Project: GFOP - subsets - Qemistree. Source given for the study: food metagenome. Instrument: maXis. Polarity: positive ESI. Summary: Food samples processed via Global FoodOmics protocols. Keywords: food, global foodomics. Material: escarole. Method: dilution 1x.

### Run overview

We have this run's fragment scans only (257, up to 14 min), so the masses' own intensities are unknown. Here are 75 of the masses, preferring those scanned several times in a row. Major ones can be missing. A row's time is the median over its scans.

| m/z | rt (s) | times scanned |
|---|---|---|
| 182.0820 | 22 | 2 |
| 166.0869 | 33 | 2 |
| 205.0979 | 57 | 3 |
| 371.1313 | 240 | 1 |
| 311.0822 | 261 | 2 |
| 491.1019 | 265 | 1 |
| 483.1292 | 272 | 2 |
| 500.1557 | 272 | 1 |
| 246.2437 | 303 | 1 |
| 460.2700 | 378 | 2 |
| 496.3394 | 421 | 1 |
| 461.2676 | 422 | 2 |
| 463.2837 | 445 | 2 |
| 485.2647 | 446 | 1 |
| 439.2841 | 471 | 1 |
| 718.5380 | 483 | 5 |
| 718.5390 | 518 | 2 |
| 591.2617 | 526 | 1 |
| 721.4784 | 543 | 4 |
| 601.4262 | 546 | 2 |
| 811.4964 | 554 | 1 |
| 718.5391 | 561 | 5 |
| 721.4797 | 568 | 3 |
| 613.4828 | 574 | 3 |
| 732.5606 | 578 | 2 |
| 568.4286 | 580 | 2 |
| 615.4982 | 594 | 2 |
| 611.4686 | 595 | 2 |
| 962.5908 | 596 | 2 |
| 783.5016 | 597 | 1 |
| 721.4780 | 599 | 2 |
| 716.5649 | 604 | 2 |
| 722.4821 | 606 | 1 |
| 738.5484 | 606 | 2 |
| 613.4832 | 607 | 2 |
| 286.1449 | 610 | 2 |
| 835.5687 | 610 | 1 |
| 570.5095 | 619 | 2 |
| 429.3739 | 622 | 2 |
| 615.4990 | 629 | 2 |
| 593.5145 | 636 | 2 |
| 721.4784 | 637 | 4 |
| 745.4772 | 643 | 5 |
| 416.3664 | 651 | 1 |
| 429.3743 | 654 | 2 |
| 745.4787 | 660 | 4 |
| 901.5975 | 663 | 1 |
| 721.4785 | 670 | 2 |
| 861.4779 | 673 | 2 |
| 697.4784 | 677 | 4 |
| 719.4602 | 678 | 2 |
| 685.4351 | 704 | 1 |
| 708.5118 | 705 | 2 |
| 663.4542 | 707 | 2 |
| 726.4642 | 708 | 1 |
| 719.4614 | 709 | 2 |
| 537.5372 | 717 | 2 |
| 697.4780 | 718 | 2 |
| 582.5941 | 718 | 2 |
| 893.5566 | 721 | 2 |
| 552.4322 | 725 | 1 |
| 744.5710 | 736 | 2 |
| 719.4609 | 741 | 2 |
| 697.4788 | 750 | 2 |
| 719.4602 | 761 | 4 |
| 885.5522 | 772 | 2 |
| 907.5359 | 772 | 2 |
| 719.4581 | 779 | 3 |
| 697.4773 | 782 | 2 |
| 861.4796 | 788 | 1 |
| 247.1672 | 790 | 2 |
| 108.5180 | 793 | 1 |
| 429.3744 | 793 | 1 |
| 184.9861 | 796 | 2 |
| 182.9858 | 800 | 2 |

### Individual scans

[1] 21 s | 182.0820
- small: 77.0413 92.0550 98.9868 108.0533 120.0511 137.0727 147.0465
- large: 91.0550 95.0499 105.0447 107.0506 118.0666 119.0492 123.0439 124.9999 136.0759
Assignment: C9H11NO3, seen as [M+H]+. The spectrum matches Tyrosine, NC(Cc1ccc(O)cc1)C(=O)O (MSI level 2).
Annotated peaks:
- 91.0550 = C7H7+ benzyl/tropylium
- 95.0499 = C6H7O+ (piece *c1ccc(O)cc1)
- 107.0506 = C7H7O+ hydroxybenzyl
- 119.0492 = C8H7O+ (CH5NO2 lost)
- 123.0439 = C7H7O2+ (C2H5NO lost)
- 136.0759 = C8H10NO+ tyrosine immonium

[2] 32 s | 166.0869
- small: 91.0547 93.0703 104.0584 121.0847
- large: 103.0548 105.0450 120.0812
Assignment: Putatively Phenylalanine (C9H11NO2, [M+H]+): NC(Cc1ccccc1)C(=O)O.
Annotated peaks:
- 91.0547 = C7H7+ benzyl/tropylium
- 93.0703 = C7H9+ (piece *Cc1ccccc1)
- 103.0548 = C8H7+ (CH5NO2 lost)
- 120.0812 = C8H10N+ phenylalanine immonium

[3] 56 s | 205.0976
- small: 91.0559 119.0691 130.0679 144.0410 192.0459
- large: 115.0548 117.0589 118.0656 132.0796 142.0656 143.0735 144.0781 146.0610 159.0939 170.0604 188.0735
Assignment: [M+H]+ of Tryptophan (C11H12N2O2); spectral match. NC(Cc1c[nH]c2ccccc12)C(=O)O.
Annotated peaks:
- 115.0548 = C9H7+ (C2H6N2O2 lost)
- 118.0656 = C8H8N+ (piece *c1c[nH]c2ccccc12)
- 142.0656 = C10H8N+ (CH5NO2 lost)
- 143.0735 = C10H9N+•
- 146.0610 = C9H8NO+ (C2H5NO lost)
- 170.0604 = C11H8NO+ (H2O + NH3 lost)

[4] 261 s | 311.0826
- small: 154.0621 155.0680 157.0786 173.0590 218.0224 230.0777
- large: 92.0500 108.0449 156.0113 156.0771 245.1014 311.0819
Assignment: Sulfadimethoxine, C12H14N4O4S, [M+H]+, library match (level 2). SMILES COc1cc(NS(=O)(=O)c2ccc(N)cc2)nc(OC)n1 Could also be Sulfadoxine (COc1ncnc(NS(=O)(=O)c2ccc(N)cc2)c1OC).
Annotated peaks:
- 92.0500 = C6H6N+
- 108.0449 = C6H6NO+
- 154.0621 = C6H8N3O2+
- 156.0113 = C6H6NO2S+
- 156.0771 = C6H10N3O2+
- 311.0819 = C12H15N4O4S+ (precursor)

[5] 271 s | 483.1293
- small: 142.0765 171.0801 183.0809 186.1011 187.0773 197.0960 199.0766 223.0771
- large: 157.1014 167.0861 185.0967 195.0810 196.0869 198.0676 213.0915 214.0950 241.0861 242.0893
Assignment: Likely lactucopicrin, C=C1C(=O)OC2C3C(COC(=O)C(=O)O)=CC(=O)C3=C(C)CC(OC(=O)Cc3ccc(O)cc3)C12 or a close isomer (C25H22O10, [M+H]+). Estimated probability 0.80.
Annotated peaks:
- 157.1014 = C12H13+
- 167.0861 = C13H11+
- 171.0801 = C12H11O+
- 183.0809 = C13H11O+
- 185.0967 = C13H13O+
- 187.0773 = C12H11O2+
- 195.0810 = C14H11O+
- 197.0960 = C14H13O+
- 198.0676 = C13H10O2+•
- 199.0766 = C13H11O2+
- 213.0915 = C14H13O2+
- 223.0771 = C15H11O2+
- 241.0861 = C15H13O3+
Structure candidates for C25H22O10 [M+H]+, most likely first:
- 0.48 lactucopicrin, C=C1C(=O)OC2C3C(COC(=O)C(=O)O)=CC(=O)C3=C(C)CC(OC(=O)Cc3ccc(O)cc3)C12
- 0.52 none of these

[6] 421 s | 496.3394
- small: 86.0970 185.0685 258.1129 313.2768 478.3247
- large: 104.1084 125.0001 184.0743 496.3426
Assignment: LPC 16:0, C24H50NO7P, [M+H]+; lysophosphatidylcholine by its class-specific fragments.
Annotated peaks:
- 86.0970 = C5H12N+
- 104.1084 = C5H14NO+
- 125.0001 = C2H6O4P+
- 184.0743 = C5H15NO4P+
- 313.2768 = C19H37O3+
- 496.3426 = C24H51NO7P+ (precursor)

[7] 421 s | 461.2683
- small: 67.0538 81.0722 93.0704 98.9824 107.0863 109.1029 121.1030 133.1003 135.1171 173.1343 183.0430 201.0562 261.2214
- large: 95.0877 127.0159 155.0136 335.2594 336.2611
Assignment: Likely formula C23H41O7P ([M+H]+, ion C23H42O7P+). Estimated probability 1.00. Class: Glycerophospholipids.
Annotated peaks:
- 67.0538 = C5H7+
- 93.0704 = C7H9+
- 107.0863 = C8H11+
- 127.0159 = C2H8O4P+
- 135.1171 = C10H15+
- 173.1343 = C13H17+
- 183.0430 = C5H12O5P+
- 201.0562 = C12H9O3+
- 261.2214 = C18H29O+
- 335.2594 = C21H35O3+
Structure candidates for C23H41O7P [M+H]+, most likely first:
- 0.44 CCC=CCC=CCC=CCCCCCCCC(=O)OCC(O)COP(=O)(O)OCC
- 0.04 CCC=CCC=CCC=CCCCCCCCC(=O)OC(CO)COP(=O)(O)OCC (in silico)
- 0.52 none of these

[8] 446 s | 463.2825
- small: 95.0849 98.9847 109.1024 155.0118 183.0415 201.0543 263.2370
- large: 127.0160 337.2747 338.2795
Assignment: [M+H]+ of C23H43O7P; a weak lead is CCCCCC=CCC=CCCCCCCCC(=O)OCC(O)COP(=O)(O)OCC or something close to it. Estimated probability 0.53.
Annotated peaks:
- 95.0849 = C7H11+
- 98.9847 = H4O4P+
- 109.1024 = C8H13+
- 127.0160 = C2H8O4P+
- 155.0118 = C3H8O5P+
- 183.0415 = C5H12O5P+
- 263.2370 = C18H31O+
- 337.2747 = C21H37O3+
Structure candidates for C23H43O7P [M+H]+, most likely first:
- 0.41 CCCCCC=CCC=CCCCCCCCC(=O)OCC(O)COP(=O)(O)OCC
- 0.05 CCCCCC=CCC=CCCCCCCCC(=O)OC(CO)COP(=O)(O)OCC (in silico)
- 0.54 none of these

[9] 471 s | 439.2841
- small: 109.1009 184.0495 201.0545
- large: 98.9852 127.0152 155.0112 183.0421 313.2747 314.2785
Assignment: [M+H]+ of C21H43O7P; a weak lead is CCCCCCCCCCCCCCCC(=O)OCC(O)COP(=O)(O)OCC or something close to it. Estimated probability 0.69. Class: Glycerophospholipids.
Annotated peaks:
- 98.9852 = H4O4P+
- 109.1009 = C8H13+
- 127.0152 = C2H8O4P+
- 155.0112 = C3H8O5P+
- 183.0421 = C5H12O5P+
- 313.2747 = C19H37O3+

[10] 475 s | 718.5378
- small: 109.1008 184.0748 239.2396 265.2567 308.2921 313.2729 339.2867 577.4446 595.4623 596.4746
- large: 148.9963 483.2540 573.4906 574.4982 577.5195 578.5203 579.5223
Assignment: PE 34:1, C39H76NO8P, [M+H]+; phosphatidylethanolamine by its class-specific fragments.
Annotated peaks:
- 109.1008 = C8H13+
- 239.2396 = C16H31O+
- 573.4906 = C37H65O4+
- 574.4982 = C33H69NO4P+
- 577.5195 = C37H69O4+

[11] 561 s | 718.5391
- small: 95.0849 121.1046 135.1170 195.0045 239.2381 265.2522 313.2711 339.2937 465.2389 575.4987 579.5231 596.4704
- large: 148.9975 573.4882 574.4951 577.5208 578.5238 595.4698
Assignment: Fragments are those of a phosphatidylethanolamine. Mass fits PE 34:1, C39H76NO8P, as [M+H]+.
Annotated peaks:
- 95.0849 = C7H11+
- 135.1170 = C10H15+
- 239.2381 = C16H31O+
- 265.2522 = C18H33O+
- 573.4882 = C37H65O4+
- 574.4951 = C33H69NO4P+
- 577.5208 = C37H69O4+
- 595.4698 = C32H68O7P+

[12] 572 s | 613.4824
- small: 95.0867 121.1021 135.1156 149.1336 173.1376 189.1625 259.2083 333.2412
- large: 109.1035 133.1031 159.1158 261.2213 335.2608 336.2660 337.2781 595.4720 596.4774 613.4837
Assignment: Likely formula C39H64O5 ([M+H]+, ion C39H65O5+). Estimated probability 0.95.
Annotated peaks:
- 95.0867 = C7H11+
- 121.1021 = C9H13+
- 149.1336 = C11H17+
- 259.2083 = C18H27O+
- 261.2213 = C18H29O+
- 335.2608 = C21H35O3+
- 595.4720 = C39H63O4+ (H2O lost)
- 613.4837 = C39H65O5+ (precursor)

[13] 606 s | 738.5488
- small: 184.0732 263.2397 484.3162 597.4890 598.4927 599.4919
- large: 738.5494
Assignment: Tentatively the lipid HexCer 34:1;O3 (C40H77NO9, [M+Na]+). This ion alone may not settle the call. Estimated probability 0.58.
Annotated peaks:
- 263.2397 = C18H31O+
- 738.5494 = C40H77NNaO9+ (precursor)

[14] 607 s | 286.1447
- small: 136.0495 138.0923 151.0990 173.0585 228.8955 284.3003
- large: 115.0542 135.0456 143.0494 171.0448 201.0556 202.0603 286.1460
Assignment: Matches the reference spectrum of Piperine. Formula C17H19NO3, ion [M+H]+, structure O=C(C=CC=Cc1ccc2c(c1)OCO2)N1CCCCC1.
Annotated peaks:
- 115.0542 = C9H7+
- 135.0456 = C8H7O2+
- 143.0494 = C10H7O+
- 171.0448 = C11H7O2+
- 201.0556 = C12H9O3+ (piece *C(=O)C=CC=Cc1ccc2c(c1)OCO2)
- 286.1460 = C17H20NO3+ (precursor)

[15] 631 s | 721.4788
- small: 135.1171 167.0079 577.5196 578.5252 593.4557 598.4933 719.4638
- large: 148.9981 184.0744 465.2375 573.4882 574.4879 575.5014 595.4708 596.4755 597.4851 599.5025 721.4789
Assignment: Likely formula C39H71O8P ([M+Na]+, ion C39H71NaO8P+). Estimated probability 0.96.
Annotated peaks:
- 135.1171 = C10H15+
- 148.9981 = C2H7NaO4P+
- 167.0079 = C2H9NaO5P+
- 465.2375 = C23H39NaO6P+
- 597.4851 = C37H66NaO4+
- 599.5025 = C37H68NaO4+
- 721.4789 = C39H71NaO8P+ (precursor)

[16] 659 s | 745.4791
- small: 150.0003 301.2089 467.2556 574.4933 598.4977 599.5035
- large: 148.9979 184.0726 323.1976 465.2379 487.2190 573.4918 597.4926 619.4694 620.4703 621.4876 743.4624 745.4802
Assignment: Likely formula C41H71O8P ([M+Na]+, ion C41H71NaO8P+). Estimated probability 0.91.
Annotated peaks:
- 148.9979 = C2H7NaO4P+
- 465.2379 = C23H39NaO6P+
- 597.4926 = C39H65O4+
- 621.4876 = C39H66NaO4+
- 745.4802 = C41H71NaO8P+ (precursor)

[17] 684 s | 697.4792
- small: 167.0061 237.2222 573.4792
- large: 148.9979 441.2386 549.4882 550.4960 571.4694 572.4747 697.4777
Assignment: CCCCCCC=CCCCCCCCC(=O)OC(COC(=O)CCCCCCCCCCCCCCC)COP(=O)(O)OCC or a close isomer (C37H71O8P, [M+Na]+). Estimated probability 0.92.
Annotated peaks:
- 148.9979 = C2H7NaO4P+
- 237.2222 = C16H29O+
- 441.2386 = C21H39NaO6P+
- 571.4694 = C35H64NaO4+
- 697.4777 = C37H71NaO8P+ (precursor)
Structure candidates for C37H71O8P [M+Na]+, most likely first:
- 0.24 CCCCCCC=CCCCCCCCC(=O)OC(COC(=O)CCCCCCCCCCCCCCC)COP(=O)(O)OCC
- 0.06 CCCCCCCCC=CCCCCCCCC(=O)OC(COC(=O)CCCCCCCCCCCCC)COP(=O)(O)OCC
- 0.05 CCCCC=CCCCCCCCC(=O)OC(COC(=O)CCCCCCCCCCCCCCCCC)COP(=O)(O)OCC
- 0.03 CCCCCC=CCCCCCCCC(=O)OC(COC(=O)CCCCCCCCCCCCCCCC)COP(=O)(O)OCC
- 0.62 none of these

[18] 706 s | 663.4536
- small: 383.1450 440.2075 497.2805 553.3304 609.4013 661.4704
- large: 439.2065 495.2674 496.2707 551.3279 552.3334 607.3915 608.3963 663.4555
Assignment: Tris(2,4-di-tert-butylphenyl)phosphate, C42H63O4P, [M+H]+, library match (level 2). SMILES CC(C)(C)c1ccc(OP(=O)(Oc2ccc(C(C)(C)C)cc2C(C)(C)C)Oc2ccc(C(C)(C)C)cc2C(C)(C)C)c(C(C)(C)C)c1.
Annotated peaks:
- 383.1450 = C22H24O4P+
- 439.2065 = C26H32O4P+
- 495.2674 = C30H40O4P+
- 551.3279 = C34H48O4P+
- 607.3915 = C38H56O4P+ (C4H8 lost)
- 663.4555 = C42H64O4P+ (precursor)

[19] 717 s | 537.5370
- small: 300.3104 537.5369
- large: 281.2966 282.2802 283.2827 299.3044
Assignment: [M+H]+ of C34H68N2O2; a weak lead is N-[2-(hexadecanoylamino)ethyl]hexadecanamide, CCCCCCCCCCCCCCCC(=O)NCCNC(=O)CCCCCCCCCCCCCCC or something close to it. Estimated probability 0.68.
Annotated peaks:
- 281.2966 = C18H37N2+
- 282.2802 = C18H36NO+
- 537.5369 = C34H69N2O2+ (precursor)

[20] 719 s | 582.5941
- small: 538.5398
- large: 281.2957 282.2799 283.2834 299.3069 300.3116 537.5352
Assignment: Likely N-[2-(hexadecanoylamino)ethyl]octadecanamide, CCCCCCCCCCCCCCCCCC(=O)NCCNC(=O)CCCCCCCCCCCCCCC or a close isomer (C36H72N2O2, [M+NH4]+). Estimated probability 0.72.
Annotated peaks:
- 281.2957 = C18H37N2+
- 282.2799 = C18H36NO+
- 299.3069 = C18H39N2O+
- 537.5352 = C34H69N2O2+ (C2H7N lost)

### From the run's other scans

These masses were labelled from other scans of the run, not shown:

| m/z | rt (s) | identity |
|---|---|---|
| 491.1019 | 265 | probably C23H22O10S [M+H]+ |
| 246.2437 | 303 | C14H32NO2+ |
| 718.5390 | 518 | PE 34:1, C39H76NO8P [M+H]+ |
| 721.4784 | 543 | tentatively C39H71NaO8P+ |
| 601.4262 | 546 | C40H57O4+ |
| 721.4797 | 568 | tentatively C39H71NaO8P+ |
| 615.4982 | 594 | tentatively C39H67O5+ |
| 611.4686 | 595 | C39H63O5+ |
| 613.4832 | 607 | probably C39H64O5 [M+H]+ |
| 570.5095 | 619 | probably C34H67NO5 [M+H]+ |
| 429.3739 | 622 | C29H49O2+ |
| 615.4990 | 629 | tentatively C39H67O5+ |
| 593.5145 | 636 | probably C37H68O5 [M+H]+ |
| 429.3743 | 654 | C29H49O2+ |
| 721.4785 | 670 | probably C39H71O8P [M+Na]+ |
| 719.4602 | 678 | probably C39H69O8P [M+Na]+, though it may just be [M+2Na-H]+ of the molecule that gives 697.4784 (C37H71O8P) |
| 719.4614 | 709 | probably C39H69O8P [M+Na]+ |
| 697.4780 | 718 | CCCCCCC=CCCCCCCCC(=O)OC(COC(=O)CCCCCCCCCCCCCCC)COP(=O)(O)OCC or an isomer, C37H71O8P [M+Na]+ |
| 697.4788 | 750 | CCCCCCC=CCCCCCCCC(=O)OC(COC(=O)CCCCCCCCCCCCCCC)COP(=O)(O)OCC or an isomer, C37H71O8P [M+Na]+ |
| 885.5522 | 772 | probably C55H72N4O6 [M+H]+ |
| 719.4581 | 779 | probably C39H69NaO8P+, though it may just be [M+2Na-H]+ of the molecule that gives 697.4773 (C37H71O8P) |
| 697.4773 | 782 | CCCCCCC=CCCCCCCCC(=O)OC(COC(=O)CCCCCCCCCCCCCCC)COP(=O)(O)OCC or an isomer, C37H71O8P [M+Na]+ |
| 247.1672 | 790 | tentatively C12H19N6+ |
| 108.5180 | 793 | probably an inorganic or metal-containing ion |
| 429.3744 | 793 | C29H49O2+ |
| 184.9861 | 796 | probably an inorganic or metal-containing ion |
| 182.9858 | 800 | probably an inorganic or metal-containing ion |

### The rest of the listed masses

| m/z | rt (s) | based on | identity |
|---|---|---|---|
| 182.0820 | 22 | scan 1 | putatively Tyrosine, C9H11NO3 [M+H]+ |
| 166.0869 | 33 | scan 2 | putatively Phenylalanine, C9H11NO2 [M+H]+ |
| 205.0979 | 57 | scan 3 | putatively Tryptophan, C11H12N2O2 [M+H]+ |
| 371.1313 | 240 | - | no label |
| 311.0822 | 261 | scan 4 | putatively Sulfadimethoxine or an isomer, C12H14N4O4S [M+H]+, often an added standard |
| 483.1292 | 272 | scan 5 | likely lactucopicrin or an isomer, C25H22O10 [M+H]+ |
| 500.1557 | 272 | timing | probably [M+NH4]+ of the molecule that gives 483.1292 (likely lactucopicrin or an isomer) |
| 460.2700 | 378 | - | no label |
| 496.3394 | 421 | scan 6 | LPC 16:0, C24H50NO7P [M+H]+ |
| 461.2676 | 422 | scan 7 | probably C23H41O7P [M+H]+ |
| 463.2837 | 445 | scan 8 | tentatively CCCCCC=CCC=CCCCCCCCC(=O)OCC(O)COP(=O)(O)OCC or an isomer, C23H43O7P [M+H]+ |
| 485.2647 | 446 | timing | probably [M+Na]+ of the molecule that gives 463.2837 (tentatively CCCCCC=CCC=CCCCCCCCC(=O)OCC(O)COP(=O)(O)OCC or an isomer) |
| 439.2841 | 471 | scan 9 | tentatively CCCCCCCCCCCCCCCC(=O)OCC(O)COP(=O)(O)OCC or an isomer, C21H43O7P [M+H]+ |
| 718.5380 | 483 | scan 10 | PE 34:1, C39H76NO8P [M+H]+ |
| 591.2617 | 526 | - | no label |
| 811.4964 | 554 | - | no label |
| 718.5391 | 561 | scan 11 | PE 34:1, C39H76NO8P [M+H]+ |
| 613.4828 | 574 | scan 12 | probably C39H64O5 [M+H]+ |
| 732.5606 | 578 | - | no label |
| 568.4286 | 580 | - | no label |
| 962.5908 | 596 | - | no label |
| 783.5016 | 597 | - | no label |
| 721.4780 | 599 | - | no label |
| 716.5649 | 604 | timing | probably [M+H]+ of the molecule that gives 738.5484 (tentatively HexCer 34:1;O3) |
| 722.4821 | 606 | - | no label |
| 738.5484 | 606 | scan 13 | tentatively HexCer 34:1;O3, C40H77NO9 [M+Na]+ |
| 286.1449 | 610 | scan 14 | putatively Piperine, C17H19NO3 [M+H]+ |
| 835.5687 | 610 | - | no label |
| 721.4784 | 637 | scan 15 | probably C39H71O8P [M+Na]+ |
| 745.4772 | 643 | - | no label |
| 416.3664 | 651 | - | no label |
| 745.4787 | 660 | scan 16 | probably C41H71O8P [M+Na]+ |
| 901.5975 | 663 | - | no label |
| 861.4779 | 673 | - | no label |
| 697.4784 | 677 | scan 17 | CCCCCCC=CCCCCCCCC(=O)OC(COC(=O)CCCCCCCCCCCCCCC)COP(=O)(O)OCC or an isomer, C37H71O8P [M+Na]+ |
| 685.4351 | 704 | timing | probably [M+Na]+ of the molecule that gives 663.4542 (putatively Tris(2,4-di-tert-butylphenyl)phosphate), usually a lab contaminant |
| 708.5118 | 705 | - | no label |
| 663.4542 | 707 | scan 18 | putatively Tris(2,4-di-tert-butylphenyl)phosphate, C42H63O4P [M+H]+, usually a lab contaminant |
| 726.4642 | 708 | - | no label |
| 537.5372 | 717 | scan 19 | tentatively N-[2-(hexadecanoylamino)ethyl]hexadecanamide or an isomer, C34H68N2O2 [M+H]+, usually a lab contaminant |
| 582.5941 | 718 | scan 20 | likely N-[2-(hexadecanoylamino)ethyl]octadecanamide or an isomer, C36H72N2O2 [M+NH4]+, usually a lab contaminant |
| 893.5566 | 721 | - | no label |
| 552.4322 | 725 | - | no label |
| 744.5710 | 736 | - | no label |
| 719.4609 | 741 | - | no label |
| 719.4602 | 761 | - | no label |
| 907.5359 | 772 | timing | probably [M+Na]+ of the molecule that gives 885.5522 (C55H72N4O6) |
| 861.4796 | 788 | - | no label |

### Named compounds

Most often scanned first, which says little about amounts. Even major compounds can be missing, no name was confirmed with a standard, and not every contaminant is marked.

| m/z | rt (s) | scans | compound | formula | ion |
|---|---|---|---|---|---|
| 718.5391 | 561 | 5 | PE 34:1 | C39H76NO8P | [M+H]+ |
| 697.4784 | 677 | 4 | CCCCCCC=CCCCCCCCC(=O)OC(COC(=O)CCCCCCCCCCCCCCC)COP(=O)(O)OCC or an isomer | C37H71O8P | [M+Na]+ |
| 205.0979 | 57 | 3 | putatively Tryptophan | C11H12N2O2 | [M+H]+ |
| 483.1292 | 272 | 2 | likely lactucopicrin or an isomer | C25H22O10 | [M+H]+ |
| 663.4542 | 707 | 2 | putatively Tris(2,4-di-tert-butylphenyl)phosphate, usually a lab contaminant | C42H63O4P | [M+H]+ |
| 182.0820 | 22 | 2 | putatively Tyrosine | C9H11NO3 | [M+H]+ |
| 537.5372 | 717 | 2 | tentatively N-[2-(hexadecanoylamino)ethyl]hexadecanamide or an isomer, usually a lab contaminant | C34H68N2O2 | [M+H]+ |
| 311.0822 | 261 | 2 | putatively Sulfadimethoxine or an isomer, often an added standard | C12H14N4O4S | [M+H]+ |
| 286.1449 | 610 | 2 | putatively Piperine | C17H19NO3 | [M+H]+ |
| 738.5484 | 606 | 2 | tentatively HexCer 34:1;O3 | C40H77NO9 | [M+Na]+ |
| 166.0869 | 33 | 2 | putatively Phenylalanine | C9H11NO2 | [M+H]+ |
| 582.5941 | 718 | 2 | likely N-[2-(hexadecanoylamino)ethyl]octadecanamide or an isomer, usually a lab contaminant | C36H72N2O2 | [M+NH4]+ |
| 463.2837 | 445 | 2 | tentatively CCCCCC=CCC=CCCCCCCCC(=O)OCC(O)COP(=O)(O)OCC or an isomer | C23H43O7P | [M+H]+ |
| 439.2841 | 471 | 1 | tentatively CCCCCCCCCCCCCCCC(=O)OCC(O)COP(=O)(O)OCC or an isomer | C21H43O7P | [M+H]+ |
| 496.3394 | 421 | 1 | LPC 16:0 | C24H50NO7P | [M+H]+ |